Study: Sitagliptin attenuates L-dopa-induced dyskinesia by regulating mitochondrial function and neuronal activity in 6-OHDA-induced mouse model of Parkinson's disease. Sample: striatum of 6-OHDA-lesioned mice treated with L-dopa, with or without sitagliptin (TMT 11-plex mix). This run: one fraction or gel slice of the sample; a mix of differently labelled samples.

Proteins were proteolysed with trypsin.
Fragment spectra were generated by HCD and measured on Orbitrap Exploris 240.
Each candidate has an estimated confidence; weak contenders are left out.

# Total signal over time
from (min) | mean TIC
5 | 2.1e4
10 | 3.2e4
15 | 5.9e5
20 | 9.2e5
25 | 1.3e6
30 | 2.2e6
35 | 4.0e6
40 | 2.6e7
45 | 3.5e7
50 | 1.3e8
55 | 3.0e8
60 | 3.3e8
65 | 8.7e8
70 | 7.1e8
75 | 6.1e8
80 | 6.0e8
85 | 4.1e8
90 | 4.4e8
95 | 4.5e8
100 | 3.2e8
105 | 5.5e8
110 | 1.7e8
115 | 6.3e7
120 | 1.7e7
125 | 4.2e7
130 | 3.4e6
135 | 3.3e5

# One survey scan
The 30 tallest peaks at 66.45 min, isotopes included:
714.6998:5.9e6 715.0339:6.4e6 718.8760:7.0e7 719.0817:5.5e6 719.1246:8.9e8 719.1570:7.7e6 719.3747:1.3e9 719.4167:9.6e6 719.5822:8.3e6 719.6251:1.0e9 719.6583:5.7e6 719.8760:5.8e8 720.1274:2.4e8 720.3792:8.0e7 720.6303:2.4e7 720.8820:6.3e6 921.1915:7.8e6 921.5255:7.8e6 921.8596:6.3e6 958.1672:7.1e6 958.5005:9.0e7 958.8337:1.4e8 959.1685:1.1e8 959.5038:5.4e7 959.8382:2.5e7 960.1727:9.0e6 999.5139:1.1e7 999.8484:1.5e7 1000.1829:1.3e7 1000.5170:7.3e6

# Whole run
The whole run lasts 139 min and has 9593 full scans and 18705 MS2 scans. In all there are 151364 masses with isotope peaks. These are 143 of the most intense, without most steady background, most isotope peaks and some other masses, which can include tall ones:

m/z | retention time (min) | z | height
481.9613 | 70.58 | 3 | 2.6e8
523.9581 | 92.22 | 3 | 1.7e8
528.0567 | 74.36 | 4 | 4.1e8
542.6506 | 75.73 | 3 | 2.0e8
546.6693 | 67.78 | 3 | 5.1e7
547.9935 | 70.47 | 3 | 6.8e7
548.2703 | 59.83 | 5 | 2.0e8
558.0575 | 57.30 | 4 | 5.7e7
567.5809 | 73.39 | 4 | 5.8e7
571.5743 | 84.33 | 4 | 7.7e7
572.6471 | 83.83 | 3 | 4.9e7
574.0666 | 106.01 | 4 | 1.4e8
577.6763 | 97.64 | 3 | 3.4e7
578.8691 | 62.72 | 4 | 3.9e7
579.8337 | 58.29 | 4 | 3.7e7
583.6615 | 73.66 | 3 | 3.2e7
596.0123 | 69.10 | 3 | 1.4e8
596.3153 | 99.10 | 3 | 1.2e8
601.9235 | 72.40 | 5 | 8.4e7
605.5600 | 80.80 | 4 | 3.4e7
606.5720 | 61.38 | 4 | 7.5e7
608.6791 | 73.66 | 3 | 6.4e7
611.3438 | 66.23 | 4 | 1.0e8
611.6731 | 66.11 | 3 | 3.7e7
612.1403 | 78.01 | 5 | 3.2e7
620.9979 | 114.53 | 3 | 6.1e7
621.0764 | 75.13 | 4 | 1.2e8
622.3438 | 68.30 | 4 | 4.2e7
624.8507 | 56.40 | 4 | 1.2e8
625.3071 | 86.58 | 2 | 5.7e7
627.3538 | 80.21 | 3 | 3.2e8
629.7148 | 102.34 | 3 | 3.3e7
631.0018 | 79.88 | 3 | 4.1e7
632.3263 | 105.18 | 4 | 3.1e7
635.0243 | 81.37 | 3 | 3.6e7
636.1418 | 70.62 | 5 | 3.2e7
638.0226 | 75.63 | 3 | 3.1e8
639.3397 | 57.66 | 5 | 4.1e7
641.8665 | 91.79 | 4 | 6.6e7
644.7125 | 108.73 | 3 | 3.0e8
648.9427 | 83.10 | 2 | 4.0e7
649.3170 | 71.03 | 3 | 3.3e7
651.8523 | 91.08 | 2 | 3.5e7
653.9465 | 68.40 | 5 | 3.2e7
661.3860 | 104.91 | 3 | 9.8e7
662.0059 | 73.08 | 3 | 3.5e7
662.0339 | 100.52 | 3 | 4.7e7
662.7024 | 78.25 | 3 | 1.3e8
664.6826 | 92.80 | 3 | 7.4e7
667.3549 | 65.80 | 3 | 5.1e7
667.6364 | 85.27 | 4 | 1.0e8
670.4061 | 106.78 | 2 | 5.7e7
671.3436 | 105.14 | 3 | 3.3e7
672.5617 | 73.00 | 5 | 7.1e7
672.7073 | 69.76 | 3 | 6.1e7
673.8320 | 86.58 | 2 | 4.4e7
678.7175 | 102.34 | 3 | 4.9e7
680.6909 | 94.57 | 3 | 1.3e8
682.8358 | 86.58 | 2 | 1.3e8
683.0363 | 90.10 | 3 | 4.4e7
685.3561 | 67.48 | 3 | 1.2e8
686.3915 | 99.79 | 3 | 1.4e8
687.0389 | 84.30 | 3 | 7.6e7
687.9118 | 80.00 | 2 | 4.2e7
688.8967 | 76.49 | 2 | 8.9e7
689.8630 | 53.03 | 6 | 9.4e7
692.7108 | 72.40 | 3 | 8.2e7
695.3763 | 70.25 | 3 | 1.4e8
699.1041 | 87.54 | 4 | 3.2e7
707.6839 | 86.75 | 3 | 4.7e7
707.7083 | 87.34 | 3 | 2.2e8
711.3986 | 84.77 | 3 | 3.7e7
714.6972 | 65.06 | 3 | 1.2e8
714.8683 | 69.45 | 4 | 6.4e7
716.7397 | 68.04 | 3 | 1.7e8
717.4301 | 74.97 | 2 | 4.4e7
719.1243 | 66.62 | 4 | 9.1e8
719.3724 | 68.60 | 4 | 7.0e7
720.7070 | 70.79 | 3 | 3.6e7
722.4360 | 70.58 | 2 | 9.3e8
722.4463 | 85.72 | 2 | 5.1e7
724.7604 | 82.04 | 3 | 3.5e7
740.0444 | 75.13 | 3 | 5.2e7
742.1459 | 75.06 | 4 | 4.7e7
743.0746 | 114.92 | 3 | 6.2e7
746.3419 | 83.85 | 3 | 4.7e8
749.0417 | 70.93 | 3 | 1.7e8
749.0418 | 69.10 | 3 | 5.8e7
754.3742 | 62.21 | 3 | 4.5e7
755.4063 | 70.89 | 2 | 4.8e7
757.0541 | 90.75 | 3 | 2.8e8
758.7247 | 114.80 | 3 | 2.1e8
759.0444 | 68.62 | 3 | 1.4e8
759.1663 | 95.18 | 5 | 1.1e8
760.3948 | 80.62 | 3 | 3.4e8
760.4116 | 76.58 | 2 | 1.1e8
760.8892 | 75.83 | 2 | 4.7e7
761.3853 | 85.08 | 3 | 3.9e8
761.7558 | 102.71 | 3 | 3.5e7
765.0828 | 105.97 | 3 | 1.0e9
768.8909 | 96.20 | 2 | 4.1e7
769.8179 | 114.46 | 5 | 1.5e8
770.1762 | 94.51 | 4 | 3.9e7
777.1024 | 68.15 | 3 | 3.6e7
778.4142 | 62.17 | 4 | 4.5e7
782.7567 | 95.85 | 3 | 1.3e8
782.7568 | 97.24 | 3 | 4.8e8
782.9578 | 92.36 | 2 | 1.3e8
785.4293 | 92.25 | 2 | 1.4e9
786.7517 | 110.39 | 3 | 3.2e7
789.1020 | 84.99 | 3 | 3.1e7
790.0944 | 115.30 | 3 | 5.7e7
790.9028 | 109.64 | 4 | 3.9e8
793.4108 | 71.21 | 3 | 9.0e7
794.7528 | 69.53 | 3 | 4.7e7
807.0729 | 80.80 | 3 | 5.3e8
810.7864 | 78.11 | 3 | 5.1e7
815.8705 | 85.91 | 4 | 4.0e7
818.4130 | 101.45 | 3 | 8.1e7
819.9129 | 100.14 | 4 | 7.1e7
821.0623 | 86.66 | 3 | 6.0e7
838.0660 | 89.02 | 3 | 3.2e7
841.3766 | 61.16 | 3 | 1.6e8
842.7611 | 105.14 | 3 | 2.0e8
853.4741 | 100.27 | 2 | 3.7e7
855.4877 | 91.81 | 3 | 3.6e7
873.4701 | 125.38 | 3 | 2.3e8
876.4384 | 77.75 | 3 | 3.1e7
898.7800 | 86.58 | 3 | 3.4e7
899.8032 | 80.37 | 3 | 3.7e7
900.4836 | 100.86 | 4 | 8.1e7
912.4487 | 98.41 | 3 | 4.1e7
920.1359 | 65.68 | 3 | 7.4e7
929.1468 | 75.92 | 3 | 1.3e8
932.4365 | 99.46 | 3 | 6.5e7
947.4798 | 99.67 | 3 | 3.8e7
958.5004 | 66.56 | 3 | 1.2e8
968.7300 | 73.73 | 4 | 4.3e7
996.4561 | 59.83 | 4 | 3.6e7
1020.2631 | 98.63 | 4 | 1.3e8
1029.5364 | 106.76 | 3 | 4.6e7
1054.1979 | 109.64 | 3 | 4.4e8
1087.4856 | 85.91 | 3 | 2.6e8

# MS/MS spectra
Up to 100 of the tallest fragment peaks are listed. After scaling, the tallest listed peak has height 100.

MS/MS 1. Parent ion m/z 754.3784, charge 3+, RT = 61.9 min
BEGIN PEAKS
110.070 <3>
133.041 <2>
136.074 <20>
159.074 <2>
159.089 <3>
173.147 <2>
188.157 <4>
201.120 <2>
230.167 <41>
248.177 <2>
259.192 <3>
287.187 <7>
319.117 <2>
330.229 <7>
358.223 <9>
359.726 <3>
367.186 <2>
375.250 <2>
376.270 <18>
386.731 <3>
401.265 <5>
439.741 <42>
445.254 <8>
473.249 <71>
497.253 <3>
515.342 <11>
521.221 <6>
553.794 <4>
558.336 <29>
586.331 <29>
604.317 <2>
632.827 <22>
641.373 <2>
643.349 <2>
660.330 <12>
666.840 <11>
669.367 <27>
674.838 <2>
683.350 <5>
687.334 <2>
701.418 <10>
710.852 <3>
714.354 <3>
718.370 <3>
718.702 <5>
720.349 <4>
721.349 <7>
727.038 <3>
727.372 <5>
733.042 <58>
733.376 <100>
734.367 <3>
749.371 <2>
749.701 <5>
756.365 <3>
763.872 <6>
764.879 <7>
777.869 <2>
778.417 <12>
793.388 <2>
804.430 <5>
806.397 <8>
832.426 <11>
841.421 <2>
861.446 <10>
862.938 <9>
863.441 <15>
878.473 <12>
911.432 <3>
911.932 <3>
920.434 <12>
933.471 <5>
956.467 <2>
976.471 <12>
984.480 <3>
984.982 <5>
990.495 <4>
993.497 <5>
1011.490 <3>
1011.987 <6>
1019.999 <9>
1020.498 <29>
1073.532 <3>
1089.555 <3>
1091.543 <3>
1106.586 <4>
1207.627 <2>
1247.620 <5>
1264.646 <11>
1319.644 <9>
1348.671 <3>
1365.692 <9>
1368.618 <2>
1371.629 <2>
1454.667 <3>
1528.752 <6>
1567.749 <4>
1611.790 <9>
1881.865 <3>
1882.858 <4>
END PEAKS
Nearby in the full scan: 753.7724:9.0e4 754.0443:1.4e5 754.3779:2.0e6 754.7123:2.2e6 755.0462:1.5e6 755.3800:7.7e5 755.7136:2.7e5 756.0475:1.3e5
Annotation: 376.270 -> y1 +K(+229.16); 359.726 -> y3²⁺ +WR; 878.473 -> y4 +C(+57.02); 439.741 -> y4²⁺; 993.497 -> y5 +D; 497.253 -> y5²⁺; 1106.586 -> y6 +L; 553.794 -> y6²⁺; 1207.627 -> y7 +T; 604.317 -> y7²⁺; 1264.646 -> y8 +G; 632.827 -> y8²⁺; 1365.692 -> y9 +T; 683.350 -> y9²⁺; 1528.752 -> y10 +Y; 764.879 -> y10²⁺; 287.187 -> b1 +(+229.16)-G; 358.223 -> b2 +A; 473.249 -> b3 +D; 586.331 -> b4 +I; 515.342 -> y2-NH3; 701.418 -> y3-NH3; 861.446 -> y4-NH3; 976.471 -> y5-NH3; 1089.555 -> y6-NH3; 1247.620 -> y8-NH3; 1348.671 -> y9-NH3; 674.838 -> y9-NH3²⁺; 756.365 -> y10-NH3²⁺; 1611.790 -> y11-CH4SO; 669.367 -> b5-CH4SO; 832.426 -> b6-CH4SO; 933.471 -> b7-CH4SO; 990.495 -> b8-CH4SO; 1091.543 -> b9-CH4SO; 1319.644 -> b11-CH4SO; 259.192 -> a1; 330.229 -> a2; 445.254 -> a3; 558.336 -> a4; 733.042 -> parent-CH4SO³⁺; 159.074 -> internal TG; 133.041 -> immonium C(cam); 136.074 -> immonium Y; 159.089 -> immonium W; 230.167 -> whole tag; 733.376 -> parent-CH4SO³⁺ 13C
Likeliest peptide: (+229.16)-GADIM(+15.99)YTGTLDC(+57.02)WRK(+229.16)
Est. probability: 0.99
Protein: ADP/ATP translocase 1 (Slc25a4, P48962)

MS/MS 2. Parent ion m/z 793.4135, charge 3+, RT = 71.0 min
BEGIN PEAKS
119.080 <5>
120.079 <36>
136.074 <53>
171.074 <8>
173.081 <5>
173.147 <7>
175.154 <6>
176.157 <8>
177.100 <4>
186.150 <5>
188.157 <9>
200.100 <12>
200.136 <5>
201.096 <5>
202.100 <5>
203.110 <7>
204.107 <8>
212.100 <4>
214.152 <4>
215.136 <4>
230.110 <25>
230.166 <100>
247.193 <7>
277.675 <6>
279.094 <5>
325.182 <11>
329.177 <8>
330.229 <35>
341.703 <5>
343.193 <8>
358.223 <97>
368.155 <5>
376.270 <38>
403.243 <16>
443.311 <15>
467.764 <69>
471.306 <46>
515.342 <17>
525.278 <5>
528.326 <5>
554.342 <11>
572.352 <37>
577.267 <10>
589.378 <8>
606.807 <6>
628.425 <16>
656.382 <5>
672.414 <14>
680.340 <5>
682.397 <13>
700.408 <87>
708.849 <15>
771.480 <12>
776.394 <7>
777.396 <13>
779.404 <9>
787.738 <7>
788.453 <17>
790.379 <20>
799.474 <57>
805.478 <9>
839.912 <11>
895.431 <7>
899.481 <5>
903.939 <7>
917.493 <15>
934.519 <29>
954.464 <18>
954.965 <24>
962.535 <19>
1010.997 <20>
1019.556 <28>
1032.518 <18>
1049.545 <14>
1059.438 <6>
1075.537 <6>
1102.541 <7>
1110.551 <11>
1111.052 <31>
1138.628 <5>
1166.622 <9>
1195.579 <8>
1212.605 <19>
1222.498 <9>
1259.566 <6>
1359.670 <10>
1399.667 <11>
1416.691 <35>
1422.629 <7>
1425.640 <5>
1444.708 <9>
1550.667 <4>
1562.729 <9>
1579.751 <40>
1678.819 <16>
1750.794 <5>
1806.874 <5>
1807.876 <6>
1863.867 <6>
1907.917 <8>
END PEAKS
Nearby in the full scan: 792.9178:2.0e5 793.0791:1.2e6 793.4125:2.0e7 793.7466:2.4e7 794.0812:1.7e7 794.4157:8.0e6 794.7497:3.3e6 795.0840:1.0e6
Annotation: 376.270 -> y1 +K(+229.16); 805.478 -> y4 +C(+57.02)LR; 403.243 -> y4²⁺; 934.519 -> y5 +E; 467.764 -> y5²⁺; 1049.545 -> y6 +D; 525.278 -> y6²⁺; 1212.605 -> y7 +Y; 606.807 -> y7²⁺; 1359.670 -> y8 +F; 680.340 -> y8²⁺; 1416.691 -> y9 +G; 708.849 -> y9²⁺; 1579.751 -> y10 +Y; 790.379 -> y10²⁺; 1678.819 -> y11 +V; 839.912 -> y11²⁺; 1806.874 -> y12 +Q; 903.939 -> y12²⁺; 1907.917 -> y13 +T; 954.464 -> y13²⁺; 1010.997 -> y14²⁺ +I; 358.223 -> b1 +(+229.16)-Q; 471.306 -> b2 +I; 572.352 -> b3 +T; 700.408 -> b4 +Q; 799.474 -> b5 +V; 962.535 -> b6 +Y; 1019.556 -> b7 +G; 1166.622 -> b8 +F; 1444.708 -> b10 +YD; 515.342 -> y2-NH3; 628.425 -> y3-NH3; 788.453 -> y4-NH3; 917.493 -> y5-NH3; 1032.518 -> y6-NH3; 1195.579 -> y7-NH3; 1399.667 -> y9-NH3; 1562.729 -> y10-NH3; 895.431 -> y12-NH3²⁺; 554.342 -> b3-H2O; 682.397 -> b4-H2O; 330.229 -> a1; 443.311 -> a2; 672.414 -> a4; 771.480 -> a5; 1138.628 -> a8; 787.738 -> parent-NH3³⁺; 212.100 -> internal TQ-H2O; 215.136 -> internal IT; 230.110 -> internal TQ; 279.094 -> internal YD; 325.182 -> internal ITQ-H2O; 329.177 -> internal TQV; 343.193 -> internal ITQ; 368.155 -> internal YGF; 120.079 -> immonium F; 136.074 -> immonium Y; 230.166 -> whole tag; 954.965 -> y13²⁺ 13C; 1807.876 -> y12 13C
Likeliest peptide: (+229.16)-QITQVYGFYDEC(+57.02)LRK(+229.16)
Est. probability: 0.99
Protein: Serine/threonine-protein phosphatase 2A catalytic subunit alpha isoform (Ppp2ca, P63330) (or a close relative)

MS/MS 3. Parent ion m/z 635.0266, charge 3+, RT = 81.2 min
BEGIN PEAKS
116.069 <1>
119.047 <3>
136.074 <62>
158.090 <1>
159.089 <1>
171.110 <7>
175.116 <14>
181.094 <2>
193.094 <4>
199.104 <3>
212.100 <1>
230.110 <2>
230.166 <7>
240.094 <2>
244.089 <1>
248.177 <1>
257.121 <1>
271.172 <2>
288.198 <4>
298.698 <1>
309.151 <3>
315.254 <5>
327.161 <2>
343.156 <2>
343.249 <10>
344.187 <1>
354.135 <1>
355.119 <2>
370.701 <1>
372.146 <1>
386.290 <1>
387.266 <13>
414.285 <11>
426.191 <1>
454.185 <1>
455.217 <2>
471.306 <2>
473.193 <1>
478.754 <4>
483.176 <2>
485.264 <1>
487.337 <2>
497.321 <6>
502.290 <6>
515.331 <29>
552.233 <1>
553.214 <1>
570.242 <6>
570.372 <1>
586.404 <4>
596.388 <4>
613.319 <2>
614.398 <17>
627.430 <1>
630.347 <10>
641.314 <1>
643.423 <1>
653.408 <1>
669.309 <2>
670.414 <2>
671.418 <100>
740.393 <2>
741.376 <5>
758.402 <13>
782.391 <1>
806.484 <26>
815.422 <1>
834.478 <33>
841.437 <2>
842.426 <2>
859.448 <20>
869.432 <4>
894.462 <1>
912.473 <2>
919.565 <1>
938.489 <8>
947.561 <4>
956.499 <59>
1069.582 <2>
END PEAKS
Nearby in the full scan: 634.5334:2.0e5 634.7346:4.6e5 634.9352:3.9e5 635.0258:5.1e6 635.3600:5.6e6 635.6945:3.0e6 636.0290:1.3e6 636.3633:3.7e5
Annotation: 175.116 -> y1 +R; 288.198 -> y2 +L; 387.266 -> y3 +V; 502.290 -> y4 +D; 630.347 -> y5 +Q; 758.402 -> y6 +Q; 859.448 -> y7 +T; 956.499 -> y8 +P; 478.754 -> y8²⁺; 1069.582 -> y9 +L; 343.249 -> b1 +(+229.16)-I; 414.285 -> b2 +A; 515.331 -> b3 +T; 614.398 -> b4 +V; 671.418 -> b5 +G; 834.478 -> b6 +Y; 947.561 -> b7 +L; 158.090 -> y1-NH3; 271.172 -> y2-NH3; 485.264 -> y4-NH3; 613.319 -> y5-NH3; 740.393 -> y6-H2O; 741.376 -> y6-NH3; 370.701 -> y6-H2O²⁺; 841.437 -> y7-H2O; 842.426 -> y7-NH3; 938.489 -> y8-H2O; 497.321 -> b3-H2O; 596.388 -> b4-H2O; 653.408 -> b5-H2O; 315.254 -> a1; 386.290 -> a2; 487.337 -> a3; 586.404 -> a4; 643.423 -> a5; 806.484 -> a6; 919.565 -> a7; 171.110 -> internal PT-CO; 181.094 -> internal PT-H2O; 199.104 -> internal PT; 212.100 -> internal TQ-H2O; 230.110 -> internal TQ; 244.089 -> internal QD; 257.121 -> internal QQ; 309.151 -> internal PTQ-H2O; 327.161 -> internal PTQ; 343.156 -> internal QDV; 372.146 -> internal QQD; 455.217 -> internal PTQQ; 473.193 -> internal TQQD; 570.242 -> internal PTQQD; 669.309 -> internal PTQQDV; 136.074 -> immonium Y; 230.166 -> whole tag
Likeliest peptide: (+229.16)-IATVGYLPTQQDVLR
Est. probability: 0.99
Protein: Guanine nucleotide-binding protein subunit alpha-11 (Gna11, P21278)

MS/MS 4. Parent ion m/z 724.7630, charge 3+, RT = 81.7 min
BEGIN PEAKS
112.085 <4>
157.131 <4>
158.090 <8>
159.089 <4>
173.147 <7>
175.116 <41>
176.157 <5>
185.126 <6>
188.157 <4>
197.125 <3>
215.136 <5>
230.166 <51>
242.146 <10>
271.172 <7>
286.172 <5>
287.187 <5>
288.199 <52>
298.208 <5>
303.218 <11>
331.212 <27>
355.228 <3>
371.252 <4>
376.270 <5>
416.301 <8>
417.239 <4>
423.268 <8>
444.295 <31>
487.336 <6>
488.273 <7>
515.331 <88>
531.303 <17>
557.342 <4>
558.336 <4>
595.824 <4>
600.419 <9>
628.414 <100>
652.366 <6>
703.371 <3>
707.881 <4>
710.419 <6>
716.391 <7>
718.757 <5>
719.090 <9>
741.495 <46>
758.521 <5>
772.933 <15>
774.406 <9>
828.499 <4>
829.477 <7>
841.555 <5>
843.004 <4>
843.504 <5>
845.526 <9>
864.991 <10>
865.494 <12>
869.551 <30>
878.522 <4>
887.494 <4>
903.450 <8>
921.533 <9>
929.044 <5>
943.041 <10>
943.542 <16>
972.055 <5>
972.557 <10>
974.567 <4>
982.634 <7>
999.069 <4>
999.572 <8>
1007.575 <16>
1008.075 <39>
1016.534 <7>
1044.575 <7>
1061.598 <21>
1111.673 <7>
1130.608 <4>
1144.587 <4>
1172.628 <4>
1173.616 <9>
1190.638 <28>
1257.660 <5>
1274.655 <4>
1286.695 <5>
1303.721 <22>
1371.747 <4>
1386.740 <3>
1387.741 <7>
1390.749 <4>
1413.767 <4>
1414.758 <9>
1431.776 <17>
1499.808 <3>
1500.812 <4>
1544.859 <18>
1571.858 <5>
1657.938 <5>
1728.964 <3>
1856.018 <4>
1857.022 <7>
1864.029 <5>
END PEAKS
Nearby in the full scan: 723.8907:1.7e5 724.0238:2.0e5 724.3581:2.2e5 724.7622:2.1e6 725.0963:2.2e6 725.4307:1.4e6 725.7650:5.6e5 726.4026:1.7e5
Annotation: 175.116 -> y1 +R; 288.199 -> y2 +L; 417.239 -> y3 +E; 488.273 -> y4 +A; 845.526 -> y5 +K(+229.16); 423.268 -> y5²⁺; 974.567 -> y6 +E; 1061.598 -> y7 +S; 531.303 -> y7²⁺; 1190.638 -> y8 +E; 595.824 -> y8²⁺; 1303.721 -> y9 +I; 652.366 -> y9²⁺; 1431.776 -> y10 +Q; 716.391 -> y10²⁺; 1544.859 -> y11 +L; 772.933 -> y11²⁺; 1657.938 -> y12 +I; 829.477 -> y12²⁺; 1728.964 -> y13 +A; 864.991 -> y13²⁺; 921.533 -> y14²⁺ +L; 331.212 -> b1 +(+229.16)-T; 444.295 -> b2 +L; 515.331 -> b3 +A; 628.414 -> b4 +I; 741.495 -> b5 +L; 869.551 -> b6 +Q; 982.634 -> b7 +I; 1111.673 -> b8 +E; 843.004 -> b11²⁺ +SEK(+229.16); 878.522 -> b12²⁺ +A; 943.041 -> b13²⁺ +E; 158.090 -> y1-NH3; 271.172 -> y2-NH3; 828.499 -> y5-NH3; 1044.575 -> y7-NH3; 1172.628 -> y8-H2O; 1173.616 -> y8-NH3; 1286.695 -> y9-NH3; 1413.767 -> y10-H2O; 1414.758 -> y10-NH3; 707.881 -> y10-NH3²⁺; 303.218 -> a1; 416.301 -> a2; 487.336 -> a3; 600.419 -> a4; 841.555 -> a6; 718.757 -> parent-H2O³⁺; 719.090 -> parent-NH3³⁺; 157.131 -> internal LA-CO; 185.126 -> internal LA; 242.146 -> internal LQ; 298.208 -> internal LAI; 355.228 -> internal ILQ; 558.336 -> internal EK(+229.16)A; 703.371 -> internal ESEK(+229.16); 112.085 -> immonium R-NH3; 230.166 -> whole tag; 843.504 -> b11²⁺ 13C; 865.494 -> y13²⁺ 13C; 943.542 -> b13²⁺ 13C
Likeliest peptide: (+229.16)-TLAILQIESEK(+229.16)AELR
Est. probability: 0.99
Protein: NADH dehydrogenase [ubiquinone] 1 beta subcomplex subunit 5, mitochondrial (Ndufb5, Q9CQH3)

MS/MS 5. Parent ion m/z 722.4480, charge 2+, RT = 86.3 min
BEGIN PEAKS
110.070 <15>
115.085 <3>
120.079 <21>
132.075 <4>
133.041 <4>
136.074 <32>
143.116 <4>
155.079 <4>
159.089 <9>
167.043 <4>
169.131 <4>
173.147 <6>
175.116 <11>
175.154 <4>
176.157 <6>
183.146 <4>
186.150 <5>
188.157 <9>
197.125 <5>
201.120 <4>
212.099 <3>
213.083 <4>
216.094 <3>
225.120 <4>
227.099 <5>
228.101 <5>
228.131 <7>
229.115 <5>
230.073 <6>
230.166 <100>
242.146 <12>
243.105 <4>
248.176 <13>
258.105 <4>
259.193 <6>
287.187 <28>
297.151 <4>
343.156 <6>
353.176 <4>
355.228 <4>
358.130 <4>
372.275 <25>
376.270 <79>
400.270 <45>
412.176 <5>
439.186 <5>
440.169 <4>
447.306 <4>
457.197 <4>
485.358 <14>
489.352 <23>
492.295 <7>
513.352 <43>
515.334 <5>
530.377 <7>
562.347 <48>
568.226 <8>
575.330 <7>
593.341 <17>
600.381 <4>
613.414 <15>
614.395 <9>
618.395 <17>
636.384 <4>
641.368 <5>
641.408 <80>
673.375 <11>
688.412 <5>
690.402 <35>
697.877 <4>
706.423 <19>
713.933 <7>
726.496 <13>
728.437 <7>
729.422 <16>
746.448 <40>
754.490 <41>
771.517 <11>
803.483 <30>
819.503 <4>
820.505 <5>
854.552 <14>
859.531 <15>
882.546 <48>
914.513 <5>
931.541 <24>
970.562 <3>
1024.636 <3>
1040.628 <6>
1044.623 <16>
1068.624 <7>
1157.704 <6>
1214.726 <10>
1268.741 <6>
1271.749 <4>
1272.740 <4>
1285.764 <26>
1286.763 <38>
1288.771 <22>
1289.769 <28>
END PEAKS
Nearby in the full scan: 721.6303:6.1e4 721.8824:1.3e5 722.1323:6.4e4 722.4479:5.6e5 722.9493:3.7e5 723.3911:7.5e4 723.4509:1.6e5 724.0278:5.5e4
Annotation: 376.270 -> y1 +K(+229.16); 562.347 -> y2 +W; 690.402 -> y3 +Q; 803.483 -> y4 +L; 931.541 -> y5 +Q; 1044.623 -> y6 +L; 1157.704 -> y7 +L; 287.187 -> b1 +(+229.16)-G; 400.270 -> b2 +L; 513.352 -> b3 +L; 641.408 -> b4 +Q; 754.490 -> b5 +L; 882.546 -> b6 +Q; 1068.624 -> b7 +W; 673.375 -> y3-NH3; 914.513 -> y5-NH3; 259.193 -> a1; 372.275 -> a2; 485.358 -> a3; 613.414 -> a4; 726.496 -> a5; 854.552 -> a6; 1040.628 -> a7; 713.933 -> parent-NH3²⁺; 242.146 -> internal LQ; 355.228 -> internal LLQ; 159.089 -> immonium W; 230.166 -> whole tag
Likeliest peptide: (+229.16)-GLLQLQWK(+229.16)
Est. probability: 0.99
Protein: Mitochondrial import receptor subunit TOM70 (Tomm70, Q9CZW5)

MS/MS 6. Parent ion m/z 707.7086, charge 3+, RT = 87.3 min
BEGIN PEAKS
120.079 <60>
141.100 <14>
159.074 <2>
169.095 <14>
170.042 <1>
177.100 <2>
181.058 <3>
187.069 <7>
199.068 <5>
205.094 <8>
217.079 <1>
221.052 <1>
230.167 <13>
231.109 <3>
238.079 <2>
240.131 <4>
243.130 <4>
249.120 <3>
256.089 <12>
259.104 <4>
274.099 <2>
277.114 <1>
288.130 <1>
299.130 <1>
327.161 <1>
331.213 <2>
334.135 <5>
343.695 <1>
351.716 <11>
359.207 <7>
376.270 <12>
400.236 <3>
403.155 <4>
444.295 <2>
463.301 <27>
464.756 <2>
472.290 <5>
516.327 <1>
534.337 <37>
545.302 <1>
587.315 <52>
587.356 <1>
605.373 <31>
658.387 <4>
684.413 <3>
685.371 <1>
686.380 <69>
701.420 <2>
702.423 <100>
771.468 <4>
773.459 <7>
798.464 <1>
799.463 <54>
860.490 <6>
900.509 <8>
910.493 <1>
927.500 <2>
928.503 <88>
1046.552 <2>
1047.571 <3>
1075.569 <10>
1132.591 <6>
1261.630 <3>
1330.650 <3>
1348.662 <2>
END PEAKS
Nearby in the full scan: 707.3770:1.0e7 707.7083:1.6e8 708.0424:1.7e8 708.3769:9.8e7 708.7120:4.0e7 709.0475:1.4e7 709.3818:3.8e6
Annotation: 376.270 -> y1 +K(+229.16); 463.301 -> y2 +S; 534.337 -> y3 +A; 605.373 -> y4 +A; 702.423 -> y5 +P; 351.716 -> y5²⁺; 773.459 -> y6 +A; 860.490 -> y7 +S; 1046.552 -> y9 +GE; 359.207 -> b1 +(+229.16)-E; 472.290 -> b2 +I; 587.315 -> b3 +D; 686.380 -> b4 +V; 799.463 -> b5 +L; 928.503 -> b6 +E; 1075.569 -> b7 +F; 1132.591 -> b8 +G; 1261.630 -> b9 +E; 1348.662 -> b10 +S; 516.327 -> y3-H2O; 684.413 -> y5-H2O; 910.493 -> b6-H2O; 1330.650 -> b10-H2O; 331.213 -> a1; 444.295 -> a2; 658.387 -> a4; 771.468 -> a5; 900.509 -> a6; 1047.571 -> a7; 141.100 -> internal AP-CO; 159.074 -> internal SA; 169.095 -> internal AP; 177.100 -> internal FG-CO; 187.069 -> internal GE; 199.068 -> internal ES-H2O; 205.094 -> internal FG; 217.079 -> internal ES; 240.131 -> internal APA; 243.130 -> internal LE; 249.120 -> internal EF-CO; 256.089 -> internal GES-H2O; 259.104 -> internal EF-H2O; 274.099 -> internal GES; 277.114 -> internal EF; 327.161 -> internal SAPA; 334.135 -> internal EFG; 120.079 -> immonium F; 230.167 -> whole tag
Likeliest peptide: (+229.16)-EIDVLEFGESAPAASK(+229.16)
Est. probability: 0.99
Protein: Paralemmin-1 (Palm, Q9Z0P4)

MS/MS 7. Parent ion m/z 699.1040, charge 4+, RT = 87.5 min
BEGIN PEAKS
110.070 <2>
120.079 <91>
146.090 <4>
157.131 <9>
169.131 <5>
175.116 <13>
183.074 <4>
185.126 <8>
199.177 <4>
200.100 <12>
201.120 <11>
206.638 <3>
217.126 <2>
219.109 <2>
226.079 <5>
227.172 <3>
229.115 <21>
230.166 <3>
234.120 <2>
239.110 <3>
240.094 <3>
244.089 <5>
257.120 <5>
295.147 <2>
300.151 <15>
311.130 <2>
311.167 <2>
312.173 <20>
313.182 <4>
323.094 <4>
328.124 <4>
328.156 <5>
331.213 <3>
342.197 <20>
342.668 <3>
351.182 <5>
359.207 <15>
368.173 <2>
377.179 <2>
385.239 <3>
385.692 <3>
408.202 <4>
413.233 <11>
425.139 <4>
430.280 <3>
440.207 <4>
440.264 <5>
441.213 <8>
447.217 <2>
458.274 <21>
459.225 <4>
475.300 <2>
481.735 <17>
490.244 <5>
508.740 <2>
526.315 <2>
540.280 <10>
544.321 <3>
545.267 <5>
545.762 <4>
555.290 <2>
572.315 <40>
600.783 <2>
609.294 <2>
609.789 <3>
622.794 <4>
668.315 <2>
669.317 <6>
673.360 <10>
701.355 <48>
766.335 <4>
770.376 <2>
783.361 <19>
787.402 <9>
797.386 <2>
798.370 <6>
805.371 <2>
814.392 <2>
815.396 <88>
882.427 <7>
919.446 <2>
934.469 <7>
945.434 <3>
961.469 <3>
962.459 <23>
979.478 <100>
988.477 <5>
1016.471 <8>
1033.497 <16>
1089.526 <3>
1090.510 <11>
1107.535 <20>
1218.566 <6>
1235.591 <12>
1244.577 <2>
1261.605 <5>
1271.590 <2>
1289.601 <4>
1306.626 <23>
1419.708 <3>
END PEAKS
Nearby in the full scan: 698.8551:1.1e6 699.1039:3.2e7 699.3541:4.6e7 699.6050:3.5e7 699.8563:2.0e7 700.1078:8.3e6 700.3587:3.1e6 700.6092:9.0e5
Annotation: 175.116 -> y1 +R; 312.173 -> y2 +H; 441.213 -> y3 +E; 540.280 -> y4 +V; 669.317 -> y5 +E; 783.361 -> y6 +N; 882.427 -> y7 +V; 979.478 -> y8 +P; 490.244 -> y8²⁺; 1107.535 -> y9 +Q; 1235.591 -> y10 +Q; 1306.626 -> y11 +A; 1419.708 -> y12 +I; 359.207 -> b1 +(+229.16)-E; 458.274 -> b2 +V; 572.315 -> b3 +N; 701.355 -> b4 +E; 815.396 -> b5 +N; 962.459 -> b6 +F; 1033.497 -> b7 +A; 1261.605 -> b9 +ID; 295.147 -> y2-NH3; 766.335 -> y6-NH3; 961.469 -> y8-H2O; 1089.526 -> y9-H2O; 1090.510 -> y9-NH3; 545.267 -> y9-H2O²⁺; 545.762 -> y9-NH3²⁺; 1218.566 -> y10-NH3; 609.294 -> y10-H2O²⁺; 609.789 -> y10-NH3²⁺; 1289.601 -> y11-NH3; 440.264 -> b2-H2O; 555.290 -> b3-NH3; 797.386 -> b5-H2O; 798.370 -> b5-NH3; 945.434 -> b6-NH3; 1016.471 -> b7-NH3; 1244.577 -> b9-NH3; 331.213 -> a1; 430.280 -> a2; 544.321 -> a3; 673.360 -> a4; 787.402 -> a5; 934.469 -> a6; 157.131 -> internal AI-CO; 185.126 -> internal AI; 199.177 -> internal LI-CO; 200.100 -> internal AQ; 201.120 -> internal ID-CO; 219.109 -> internal FA; 226.079 -> internal NE-H2O; 227.172 -> internal LI; 229.115 -> internal ID; 244.089 -> internal NE; 257.120 -> internal QQ; 300.151 -> internal AID; 311.167 -> internal PVN; 313.182 -> internal IAQ; 328.156 -> internal AQQ; 342.197 -> internal IDL; 413.233 -> internal AIDL; 440.207 -> internal PVNE; 447.217 -> internal FAID; 668.315 -> internal PVNEVE; 110.070 -> immonium H; 120.079 -> immonium F; 230.166 -> whole tag
Likeliest peptide: (+229.16)-EVNENFAIDLIAQQPVNEVEHR
Est. probability: 0.99
Protein: NADH dehydrogenase [ubiquinone] iron-sulfur protein 6, mitochondrial (Ndufs6, P52503)

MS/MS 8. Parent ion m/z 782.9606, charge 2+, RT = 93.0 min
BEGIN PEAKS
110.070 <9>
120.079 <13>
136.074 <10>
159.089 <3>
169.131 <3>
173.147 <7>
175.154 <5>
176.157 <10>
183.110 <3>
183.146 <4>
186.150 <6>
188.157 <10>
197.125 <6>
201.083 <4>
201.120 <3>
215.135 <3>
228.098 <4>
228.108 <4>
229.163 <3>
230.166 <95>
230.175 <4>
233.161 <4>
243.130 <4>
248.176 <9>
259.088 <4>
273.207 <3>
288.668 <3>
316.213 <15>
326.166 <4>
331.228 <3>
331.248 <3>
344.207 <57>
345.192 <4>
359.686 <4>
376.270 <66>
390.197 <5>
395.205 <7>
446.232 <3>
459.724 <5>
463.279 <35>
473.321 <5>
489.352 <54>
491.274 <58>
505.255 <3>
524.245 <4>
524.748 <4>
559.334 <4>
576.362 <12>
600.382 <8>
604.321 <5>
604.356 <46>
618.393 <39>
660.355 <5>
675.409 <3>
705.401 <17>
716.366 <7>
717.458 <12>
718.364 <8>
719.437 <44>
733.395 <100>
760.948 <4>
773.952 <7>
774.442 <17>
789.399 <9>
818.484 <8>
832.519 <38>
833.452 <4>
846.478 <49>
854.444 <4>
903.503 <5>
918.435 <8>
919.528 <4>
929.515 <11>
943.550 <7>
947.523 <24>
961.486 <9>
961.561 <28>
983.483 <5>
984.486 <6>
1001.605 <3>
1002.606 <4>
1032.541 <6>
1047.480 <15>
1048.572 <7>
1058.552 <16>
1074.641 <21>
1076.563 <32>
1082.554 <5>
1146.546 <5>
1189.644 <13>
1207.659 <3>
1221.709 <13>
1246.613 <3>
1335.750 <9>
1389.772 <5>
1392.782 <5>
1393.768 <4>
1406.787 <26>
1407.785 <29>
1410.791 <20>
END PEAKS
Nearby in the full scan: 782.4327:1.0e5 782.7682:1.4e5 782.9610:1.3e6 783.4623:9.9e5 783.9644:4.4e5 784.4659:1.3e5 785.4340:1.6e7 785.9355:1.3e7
Annotation: 376.270 -> y1 +K(+229.16); 489.352 -> y2 +L; 618.393 -> y3 +E; 719.437 -> y4 +T; 832.519 -> y5 +L; 961.561 -> y6 +E; 1074.641 -> y7 +L; 1221.709 -> y8 +F; 344.207 -> b1 +(+229.16)-N; 491.274 -> b2 +F; 604.356 -> b3 +L; 733.395 -> b4 +E; 846.478 -> b5 +L; 947.523 -> b6 +T; 1076.563 -> b7 +E; 1189.644 -> b8 +L; 600.382 -> y3-H2O; 943.550 -> y6-H2O; 716.366 -> b4-NH3; 929.515 -> b6-H2O; 1058.552 -> b7-H2O; 316.213 -> a1; 463.279 -> a2; 576.362 -> a3; 705.401 -> a4; 818.484 -> a5; 919.528 -> a6; 1048.572 -> a7; 773.952 -> parent-H2O²⁺; 774.442 -> parent-NH3²⁺; 197.125 -> internal LT-H2O; 215.135 -> internal LT; 243.130 -> internal LE; 390.197 -> internal FLE; 120.079 -> immonium F; 230.166 -> whole tag
Likeliest peptide: (+229.16)-NFLELTELK(+229.16)
Est. probability: 0.99
Protein: Isoform A1-I of V-type proton ATPase 116 kDa subunit a 1 (Atp6v0a1, Q9Z1G4-2) (or a close relative)

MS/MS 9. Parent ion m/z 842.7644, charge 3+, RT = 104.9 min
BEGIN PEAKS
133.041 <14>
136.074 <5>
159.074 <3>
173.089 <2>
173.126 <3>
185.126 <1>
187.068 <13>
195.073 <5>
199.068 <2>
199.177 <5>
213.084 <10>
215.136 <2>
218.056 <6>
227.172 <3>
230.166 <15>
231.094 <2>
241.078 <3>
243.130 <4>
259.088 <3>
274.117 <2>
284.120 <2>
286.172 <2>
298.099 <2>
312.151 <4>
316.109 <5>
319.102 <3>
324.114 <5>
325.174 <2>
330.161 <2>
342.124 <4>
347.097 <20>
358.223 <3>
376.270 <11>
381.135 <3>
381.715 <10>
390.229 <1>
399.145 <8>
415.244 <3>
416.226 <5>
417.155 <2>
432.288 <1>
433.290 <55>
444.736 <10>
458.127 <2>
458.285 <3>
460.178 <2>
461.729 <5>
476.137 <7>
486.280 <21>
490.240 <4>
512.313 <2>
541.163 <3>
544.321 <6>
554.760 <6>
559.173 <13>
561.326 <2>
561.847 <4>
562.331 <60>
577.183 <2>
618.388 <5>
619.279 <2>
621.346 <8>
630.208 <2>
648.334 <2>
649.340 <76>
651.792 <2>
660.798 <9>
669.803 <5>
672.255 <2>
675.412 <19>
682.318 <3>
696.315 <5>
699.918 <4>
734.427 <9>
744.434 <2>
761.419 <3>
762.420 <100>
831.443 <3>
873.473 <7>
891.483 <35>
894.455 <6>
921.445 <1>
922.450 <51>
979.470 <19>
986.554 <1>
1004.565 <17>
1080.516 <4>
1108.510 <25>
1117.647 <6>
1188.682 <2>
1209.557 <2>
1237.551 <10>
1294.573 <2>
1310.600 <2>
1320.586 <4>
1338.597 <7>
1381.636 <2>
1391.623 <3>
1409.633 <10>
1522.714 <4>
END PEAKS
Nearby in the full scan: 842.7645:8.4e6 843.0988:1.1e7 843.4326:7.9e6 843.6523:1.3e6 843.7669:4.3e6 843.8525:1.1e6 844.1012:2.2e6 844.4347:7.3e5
Annotation: 376.270 -> y1 +K(+229.16); 433.290 -> y2 +G; 562.331 -> y3 +E; 675.412 -> y4 +I; 891.483 -> y6 +ES; 1004.565 -> y7 +I; 1117.647 -> y8 +L; 1188.682 -> y9 +A; 358.223 -> b2 +(+229.16)-GA; 415.244 -> b3 +G; 486.280 -> b4 +A; 649.340 -> b5 +Y; 762.420 -> b6 +I; 922.450 -> b7 +C(+57.02); 979.470 -> b8 +G; 1108.510 -> b9 +E; 1237.551 -> b10 +E; 1338.597 -> b11 +T; 1409.633 -> b12 +A; 1522.714 -> b13 +L; 544.321 -> y3-H2O; 744.434 -> y5-H2O; 873.473 -> y6-H2O; 986.554 -> y7-H2O; 1320.586 -> b11-H2O; 1391.623 -> b12-H2O; 458.285 -> a4; 621.346 -> a5; 734.427 -> a6; 894.455 -> a7; 1080.516 -> a9; 1209.557 -> a10; 1310.600 -> a11; 1381.636 -> a12; 159.074 -> internal GE-CO; 173.089 -> internal TA; 185.126 -> internal AL; 187.068 -> internal GE; 199.177 -> internal LI-CO; 213.084 -> internal ET-H2O; 215.136 -> internal IE-CO; 218.056 -> internal C(+57.02)G; 227.172 -> internal LI; 231.094 -> internal ET; 241.078 -> internal EE-H2O; 243.130 -> internal IE; 259.088 -> internal EE; 274.117 -> internal IC(+57.02); 286.172 -> internal TAL; 298.099 -> internal GEE-H2O; 312.151 -> internal IES-H2O; 316.109 -> internal GEE; 330.161 -> internal IES; 347.097 -> internal C(+57.02)GE; 417.155 -> internal GEET; 460.178 -> internal IC(+57.02)GE; 476.137 -> internal C(+57.02)GEE; 133.041 -> immonium C(cam); 136.074 -> immonium Y; 230.166 -> whole tag
Likeliest peptide: (+229.16)-GAGAYIC(+57.02)GEETALIESIEGK(+229.16)
Est. probability: 0.99
Protein: NADH dehydrogenase [ubiquinone] flavoprotein 1, mitochondrial (Ndufv1, Q91YT0)

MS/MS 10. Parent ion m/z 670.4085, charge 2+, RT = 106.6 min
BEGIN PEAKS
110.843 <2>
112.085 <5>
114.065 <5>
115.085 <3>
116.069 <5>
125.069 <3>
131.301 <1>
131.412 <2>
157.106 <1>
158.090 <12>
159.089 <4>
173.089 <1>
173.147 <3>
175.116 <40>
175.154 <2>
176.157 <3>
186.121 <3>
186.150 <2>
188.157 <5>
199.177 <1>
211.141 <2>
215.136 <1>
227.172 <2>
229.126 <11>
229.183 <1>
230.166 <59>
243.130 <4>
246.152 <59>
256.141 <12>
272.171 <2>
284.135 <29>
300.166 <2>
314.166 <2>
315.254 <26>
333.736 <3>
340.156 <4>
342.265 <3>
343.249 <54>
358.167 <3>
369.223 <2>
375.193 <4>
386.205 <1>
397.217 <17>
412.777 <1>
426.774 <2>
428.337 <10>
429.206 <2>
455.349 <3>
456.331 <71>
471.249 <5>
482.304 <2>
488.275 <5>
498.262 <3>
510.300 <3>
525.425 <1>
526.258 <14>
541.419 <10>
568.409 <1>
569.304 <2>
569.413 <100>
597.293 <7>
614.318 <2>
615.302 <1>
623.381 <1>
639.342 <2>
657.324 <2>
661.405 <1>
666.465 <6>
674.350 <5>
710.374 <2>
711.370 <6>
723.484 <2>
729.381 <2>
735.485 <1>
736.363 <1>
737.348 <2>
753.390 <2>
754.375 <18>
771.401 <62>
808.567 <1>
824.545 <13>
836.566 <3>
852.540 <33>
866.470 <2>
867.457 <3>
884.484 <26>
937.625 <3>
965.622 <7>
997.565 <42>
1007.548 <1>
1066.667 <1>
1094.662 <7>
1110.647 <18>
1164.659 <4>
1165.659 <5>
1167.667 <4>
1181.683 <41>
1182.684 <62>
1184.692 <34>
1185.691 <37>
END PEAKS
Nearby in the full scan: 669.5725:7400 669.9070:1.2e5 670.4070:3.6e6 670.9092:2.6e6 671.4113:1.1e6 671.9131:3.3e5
Annotation: 175.116 -> y1 +R; 246.152 -> y2 +A; 375.193 -> y3 +E; 488.275 -> y4 +L; 674.350 -> y5 +W; 771.401 -> y6 +P; 386.205 -> y6²⁺; 884.484 -> y7 +L; 997.565 -> y8 +L; 343.249 -> b1 +(+229.16)-L; 456.331 -> b2 +L; 569.413 -> b3 +L; 666.465 -> b4 +P; 852.540 -> b5 +W; 965.622 -> b6 +L; 1094.662 -> b7 +E; 157.106 -> y1-H2O; 158.090 -> y1-NH3; 229.126 -> y2-NH3; 358.167 -> y3-NH3; 471.249 -> y4-NH3; 657.324 -> y5-NH3; 753.390 -> y6-H2O; 754.375 -> y6-NH3; 866.470 -> y7-H2O; 867.457 -> y7-NH3; 315.254 -> a1; 428.337 -> a2; 541.419 -> a3; 824.545 -> a5; 937.625 -> a6; 1066.667 -> a7; 661.405 -> parent-H2O²⁺; 199.177 -> internal LL-CO; 211.141 -> internal LP; 215.136 -> internal LE-CO; 227.172 -> internal LL; 243.130 -> internal LE; 256.141 -> internal PW-CO; 272.171 -> internal WL-CO; 284.135 -> internal PW; 300.166 -> internal WL; 314.166 -> internal LEA; 397.217 -> internal LPW; 429.206 -> internal WLE; 510.300 -> internal LLPW; 526.258 -> internal PWLE; 597.293 -> internal PWLEA; 112.085 -> immonium R-NH3; 159.089 -> immonium W; 230.166 -> whole tag
Likeliest peptide: (+229.16)-LLLPWLEAR
Est. probability: 0.99
Protein: Clathrin heavy chain 1 (Cltc, Q68FD5)

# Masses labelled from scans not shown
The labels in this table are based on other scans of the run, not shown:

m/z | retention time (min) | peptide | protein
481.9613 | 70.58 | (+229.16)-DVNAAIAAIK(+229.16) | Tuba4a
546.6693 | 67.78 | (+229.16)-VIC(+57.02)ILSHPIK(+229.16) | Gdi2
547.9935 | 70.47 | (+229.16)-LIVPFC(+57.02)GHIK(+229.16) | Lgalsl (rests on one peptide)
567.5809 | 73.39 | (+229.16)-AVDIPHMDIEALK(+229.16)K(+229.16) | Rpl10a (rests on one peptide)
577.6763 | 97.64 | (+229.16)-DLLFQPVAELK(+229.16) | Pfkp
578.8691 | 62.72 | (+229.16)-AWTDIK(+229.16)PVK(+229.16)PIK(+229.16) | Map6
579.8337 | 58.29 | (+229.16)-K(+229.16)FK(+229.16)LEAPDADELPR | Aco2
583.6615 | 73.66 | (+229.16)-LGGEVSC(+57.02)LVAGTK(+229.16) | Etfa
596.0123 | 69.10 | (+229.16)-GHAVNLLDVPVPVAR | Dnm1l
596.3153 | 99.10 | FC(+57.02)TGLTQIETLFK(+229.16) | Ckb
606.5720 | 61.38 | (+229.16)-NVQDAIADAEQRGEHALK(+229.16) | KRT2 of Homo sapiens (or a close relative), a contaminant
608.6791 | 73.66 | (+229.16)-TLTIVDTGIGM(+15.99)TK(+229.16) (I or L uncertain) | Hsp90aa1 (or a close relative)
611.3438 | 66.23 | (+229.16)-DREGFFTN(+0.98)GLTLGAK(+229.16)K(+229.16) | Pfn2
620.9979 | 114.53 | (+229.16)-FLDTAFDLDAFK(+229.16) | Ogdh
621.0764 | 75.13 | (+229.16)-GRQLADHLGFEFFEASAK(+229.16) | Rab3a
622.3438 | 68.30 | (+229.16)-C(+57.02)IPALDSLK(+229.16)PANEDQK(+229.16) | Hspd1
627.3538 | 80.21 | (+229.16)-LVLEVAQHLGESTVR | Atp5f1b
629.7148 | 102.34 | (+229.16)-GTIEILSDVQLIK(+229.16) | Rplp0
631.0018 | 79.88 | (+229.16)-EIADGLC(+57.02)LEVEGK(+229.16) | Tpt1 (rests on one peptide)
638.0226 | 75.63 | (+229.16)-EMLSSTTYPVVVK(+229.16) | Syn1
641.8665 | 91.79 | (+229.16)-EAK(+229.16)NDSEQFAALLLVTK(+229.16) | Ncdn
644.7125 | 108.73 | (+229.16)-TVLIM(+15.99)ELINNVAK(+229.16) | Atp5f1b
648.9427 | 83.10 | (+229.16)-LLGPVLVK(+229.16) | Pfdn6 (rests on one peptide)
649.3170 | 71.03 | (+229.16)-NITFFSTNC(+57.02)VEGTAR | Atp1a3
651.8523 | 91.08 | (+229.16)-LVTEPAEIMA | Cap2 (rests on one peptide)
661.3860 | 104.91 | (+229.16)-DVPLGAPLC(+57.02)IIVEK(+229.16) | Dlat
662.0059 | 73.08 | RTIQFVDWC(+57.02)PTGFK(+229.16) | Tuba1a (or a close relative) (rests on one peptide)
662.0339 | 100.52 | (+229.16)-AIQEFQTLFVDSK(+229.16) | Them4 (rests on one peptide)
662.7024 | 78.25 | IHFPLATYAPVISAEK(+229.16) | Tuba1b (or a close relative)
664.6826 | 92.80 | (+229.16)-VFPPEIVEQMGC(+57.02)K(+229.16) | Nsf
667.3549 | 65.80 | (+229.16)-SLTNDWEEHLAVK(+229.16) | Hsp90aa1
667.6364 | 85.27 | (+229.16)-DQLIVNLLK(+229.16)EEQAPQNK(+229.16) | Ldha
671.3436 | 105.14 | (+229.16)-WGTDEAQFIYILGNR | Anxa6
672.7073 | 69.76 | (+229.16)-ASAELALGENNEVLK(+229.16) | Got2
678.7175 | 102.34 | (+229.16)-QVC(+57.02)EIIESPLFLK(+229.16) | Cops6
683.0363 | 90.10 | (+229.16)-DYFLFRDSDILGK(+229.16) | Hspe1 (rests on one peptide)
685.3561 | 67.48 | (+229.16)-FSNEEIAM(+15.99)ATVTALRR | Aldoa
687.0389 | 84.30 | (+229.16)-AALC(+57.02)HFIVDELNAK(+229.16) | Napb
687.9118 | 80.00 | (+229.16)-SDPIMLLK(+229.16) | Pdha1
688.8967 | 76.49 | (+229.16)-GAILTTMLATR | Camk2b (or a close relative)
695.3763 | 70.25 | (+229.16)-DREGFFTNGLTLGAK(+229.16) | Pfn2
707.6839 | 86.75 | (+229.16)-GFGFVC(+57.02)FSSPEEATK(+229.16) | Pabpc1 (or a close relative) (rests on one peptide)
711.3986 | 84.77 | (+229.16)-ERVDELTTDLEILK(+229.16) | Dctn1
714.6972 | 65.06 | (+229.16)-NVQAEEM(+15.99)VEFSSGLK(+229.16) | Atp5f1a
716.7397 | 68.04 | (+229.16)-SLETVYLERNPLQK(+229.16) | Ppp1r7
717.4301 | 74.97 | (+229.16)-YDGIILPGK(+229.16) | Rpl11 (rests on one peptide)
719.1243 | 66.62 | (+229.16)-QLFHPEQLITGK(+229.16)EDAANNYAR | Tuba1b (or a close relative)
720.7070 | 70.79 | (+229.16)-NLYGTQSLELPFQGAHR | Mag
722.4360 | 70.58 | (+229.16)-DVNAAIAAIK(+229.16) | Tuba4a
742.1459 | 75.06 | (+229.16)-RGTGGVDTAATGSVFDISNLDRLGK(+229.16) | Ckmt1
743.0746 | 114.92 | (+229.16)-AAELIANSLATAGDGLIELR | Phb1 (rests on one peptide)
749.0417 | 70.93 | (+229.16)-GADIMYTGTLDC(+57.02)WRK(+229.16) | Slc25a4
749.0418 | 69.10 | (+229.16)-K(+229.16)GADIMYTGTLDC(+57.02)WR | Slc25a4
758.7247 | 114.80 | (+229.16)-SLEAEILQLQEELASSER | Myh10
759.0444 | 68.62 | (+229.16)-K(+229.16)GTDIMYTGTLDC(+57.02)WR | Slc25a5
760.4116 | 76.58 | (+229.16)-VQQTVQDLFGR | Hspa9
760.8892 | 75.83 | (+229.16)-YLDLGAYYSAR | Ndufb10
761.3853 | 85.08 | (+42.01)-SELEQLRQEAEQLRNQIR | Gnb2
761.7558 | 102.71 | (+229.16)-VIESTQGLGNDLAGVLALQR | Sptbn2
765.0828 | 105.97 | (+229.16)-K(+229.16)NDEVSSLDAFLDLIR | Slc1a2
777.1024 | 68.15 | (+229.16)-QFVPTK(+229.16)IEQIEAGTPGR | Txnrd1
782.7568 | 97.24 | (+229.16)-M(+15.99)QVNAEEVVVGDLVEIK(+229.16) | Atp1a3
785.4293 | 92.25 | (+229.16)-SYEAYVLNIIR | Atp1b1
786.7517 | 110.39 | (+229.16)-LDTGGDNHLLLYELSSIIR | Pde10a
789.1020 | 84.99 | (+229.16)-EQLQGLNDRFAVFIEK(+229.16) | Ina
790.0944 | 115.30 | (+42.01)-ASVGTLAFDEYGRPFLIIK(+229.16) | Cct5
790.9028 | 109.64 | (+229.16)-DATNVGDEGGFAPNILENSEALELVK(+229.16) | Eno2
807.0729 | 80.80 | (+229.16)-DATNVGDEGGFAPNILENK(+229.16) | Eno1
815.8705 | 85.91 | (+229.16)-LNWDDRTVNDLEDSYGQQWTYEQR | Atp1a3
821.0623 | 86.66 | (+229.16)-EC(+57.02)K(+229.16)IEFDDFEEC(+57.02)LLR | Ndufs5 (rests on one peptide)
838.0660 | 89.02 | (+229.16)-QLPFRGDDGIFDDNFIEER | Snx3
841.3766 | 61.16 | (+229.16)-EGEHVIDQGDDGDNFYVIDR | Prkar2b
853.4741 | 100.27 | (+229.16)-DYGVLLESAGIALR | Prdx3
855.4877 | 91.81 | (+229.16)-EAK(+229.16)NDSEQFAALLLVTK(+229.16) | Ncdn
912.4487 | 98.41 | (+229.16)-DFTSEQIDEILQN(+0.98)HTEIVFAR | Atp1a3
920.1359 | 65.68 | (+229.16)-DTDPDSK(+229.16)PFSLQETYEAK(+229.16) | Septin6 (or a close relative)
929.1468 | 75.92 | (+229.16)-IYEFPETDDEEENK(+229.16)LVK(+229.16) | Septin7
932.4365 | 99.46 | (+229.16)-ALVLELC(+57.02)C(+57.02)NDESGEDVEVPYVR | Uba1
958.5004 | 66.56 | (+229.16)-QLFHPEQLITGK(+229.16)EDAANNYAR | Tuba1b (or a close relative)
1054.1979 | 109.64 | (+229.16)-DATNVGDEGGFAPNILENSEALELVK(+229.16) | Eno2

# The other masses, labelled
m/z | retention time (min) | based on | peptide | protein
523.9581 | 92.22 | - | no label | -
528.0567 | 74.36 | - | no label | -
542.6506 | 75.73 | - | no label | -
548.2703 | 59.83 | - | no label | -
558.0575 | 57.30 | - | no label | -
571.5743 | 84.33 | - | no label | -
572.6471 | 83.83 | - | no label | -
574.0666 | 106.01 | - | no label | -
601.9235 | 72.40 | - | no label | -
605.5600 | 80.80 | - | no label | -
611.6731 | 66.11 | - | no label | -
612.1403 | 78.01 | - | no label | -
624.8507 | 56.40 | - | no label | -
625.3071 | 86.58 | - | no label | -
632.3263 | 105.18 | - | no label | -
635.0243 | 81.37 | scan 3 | (+229.16)-IATVGYLPTQQDVLR | Gna11
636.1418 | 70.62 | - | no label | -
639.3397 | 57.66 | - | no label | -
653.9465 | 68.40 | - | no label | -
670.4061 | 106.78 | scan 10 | (+229.16)-LLLPWLEAR | Cltc
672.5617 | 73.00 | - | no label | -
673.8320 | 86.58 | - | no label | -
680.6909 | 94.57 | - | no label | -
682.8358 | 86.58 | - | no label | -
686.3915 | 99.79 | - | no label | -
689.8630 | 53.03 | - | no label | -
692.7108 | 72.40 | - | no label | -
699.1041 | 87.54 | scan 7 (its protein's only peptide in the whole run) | (+229.16)-EVNENFAIDLIAQQPVNEVEHR | Ndufs6 (rests on one peptide)
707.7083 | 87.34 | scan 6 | (+229.16)-EIDVLEFGESAPAASK(+229.16) | Palm
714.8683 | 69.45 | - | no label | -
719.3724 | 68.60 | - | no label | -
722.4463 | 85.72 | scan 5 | (+229.16)-GLLQLQWK(+229.16) | Tomm70
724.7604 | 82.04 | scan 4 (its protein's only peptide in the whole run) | (+229.16)-TLAILQIESEK(+229.16)AELR | Ndufb5 (rests on one peptide)
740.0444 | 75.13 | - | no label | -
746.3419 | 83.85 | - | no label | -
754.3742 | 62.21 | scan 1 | (+229.16)-GADIM(+15.99)YTGTLDC(+57.02)WRK(+229.16) | Slc25a4
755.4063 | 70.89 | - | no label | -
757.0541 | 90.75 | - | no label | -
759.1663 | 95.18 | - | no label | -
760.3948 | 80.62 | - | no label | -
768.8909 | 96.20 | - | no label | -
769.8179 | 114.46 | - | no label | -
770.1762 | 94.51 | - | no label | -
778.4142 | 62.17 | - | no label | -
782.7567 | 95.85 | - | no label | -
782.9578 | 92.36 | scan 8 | (+229.16)-NFLELTELK(+229.16) | Atp6v0a1 (or a close relative)
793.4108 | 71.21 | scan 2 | (+229.16)-QITQVYGFYDEC(+57.02)LRK(+229.16) | Ppp2ca (or a close relative)
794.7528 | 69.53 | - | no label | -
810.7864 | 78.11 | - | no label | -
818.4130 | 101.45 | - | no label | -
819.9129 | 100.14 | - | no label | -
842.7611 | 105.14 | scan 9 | (+229.16)-GAGAYIC(+57.02)GEETALIESIEGK(+229.16) | Ndufv1
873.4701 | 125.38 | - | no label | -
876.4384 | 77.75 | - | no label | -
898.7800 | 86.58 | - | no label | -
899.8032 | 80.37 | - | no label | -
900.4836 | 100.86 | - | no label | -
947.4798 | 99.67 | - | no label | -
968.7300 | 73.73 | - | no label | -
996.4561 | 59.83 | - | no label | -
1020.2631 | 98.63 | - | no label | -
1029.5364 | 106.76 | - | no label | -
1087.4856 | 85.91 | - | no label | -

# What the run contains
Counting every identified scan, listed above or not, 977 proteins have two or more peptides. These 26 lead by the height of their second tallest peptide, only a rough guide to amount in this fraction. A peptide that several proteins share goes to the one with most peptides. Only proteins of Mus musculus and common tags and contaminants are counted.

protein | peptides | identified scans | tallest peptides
ATP synthase F(1) complex catalytic subunit beta, mitochondrial (Atp5f1b, P56480) | 16 | 53 | 3.2e8 3.0e8 4.9e7
Tubulin alpha-1B chain (Tuba1b, P05213) (or a close relative) | 18 | 58 | 9.1e8 1.3e8 8.7e7
Creatine kinase B-type (Ckb, Q04447) | 19 | 70 | 1.2e8 1.0e8 8.7e6
Profilin-2 (Pfn2, Q9JJV2) | 5 | 14 | 1.4e8 1.0e8 1.8e7
Ubiquitin-like modifier-activating enzyme 1 (Uba1, Q02053) | 7 | 22 | 7.4e7 6.5e7 1.5e6
ADP/ATP translocase 1 (Slc25a4, P48962) | 9 | 31 | 1.7e8 5.8e7 9.5e6
Heat shock protein HSP 90-alpha (Hsp90aa1, P07901) | 16 | 35 | 6.4e7 5.1e7 5.4e6
Sodium/potassium-transporting ATPase subunit alpha-3 (Atp1a3, Q6PIC6) | 15 | 65 | 4.8e8 4.1e7 4.0e7
Aconitate hydratase, mitochondrial (Aco2, Q99KI0) | 13 | 15 | 2.1e8 3.7e7 1.8e7
Dihydropyrimidinase-related protein 2 (Dpysl2, O08553) | 13 | 28 | 3.0e7 2.7e7 2.6e7
ATP-dependent 6-phosphofructokinase, platelet type (Pfkp, Q9WUA3) | 7 | 19 | 3.4e7 2.7e7 1.6e7
T-complex protein 1 subunit epsilon (Cct5, P80316) | 6 | 11 | 5.7e7 2.7e7 7.7e5
Clathrin heavy chain 1 (Cltc, Q68FD5) | 17 | 28 | 5.7e7 2.5e7 1.2e7
Keratin, type II cytoskeletal 2 epidermal (KRT2, P35908, Homo sapiens), a common contaminant | 3 | 6 | 7.5e7 2.4e7 3.6e4
Mitochondrial import receptor subunit TOM70 (Tomm70, Q9CZW5) | 7 | 12 | 5.1e7 2.3e7 2.6e6
ADP-ribosylation factor 1 (Arf1, P84078) (or a close relative) | 5 | 10 | 2.9e7 2.2e7 2.8e5
cAMP-dependent protein kinase type II-beta regulatory subunit (Prkar2b, P31324) | 6 | 23 | 1.6e8 2.1e7 4.3e6
V-type proton ATPase catalytic subunit A (Atp6v1a, P50516) | 9 | 34 | 3.7e7 2.0e7 1.5e7
Heat shock 70 kDa protein 4 (Hspa4, Q61316) | 8 | 11 | 2.6e7 1.9e7 1.3e7
ATP-citrate synthase (Acly, Q91V92) | 4 | 7 | 1.9e7 1.7e7 1.6e6
Neurocan core protein (Ncan, P55066) | 3 | 6 | 2.3e7 1.7e7 2.6e5
Stathmin (Stmn1, P54227) | 2 | 3 | 1.7e7 1.7e7
Creatine kinase U-type, mitochondrial (Ckmt1, P30275) | 5 | 26 | 4.7e7 1.6e7 3.2e6
Vesicle-fusing ATPase (Nsf, P46460) | 8 | 25 | 7.4e7 1.6e7 3.5e6
Endoplasmic reticulum chaperone BiP (Hspa5, P20029) | 9 | 17 | 1.9e7 1.6e7 6.1e6
NADH dehydrogenase [ubiquinone] flavoprotein 1, mitochondrial (Ndufv1, Q91YT0) | 4 | 15 | 2.0e8 1.6e7 1.5e6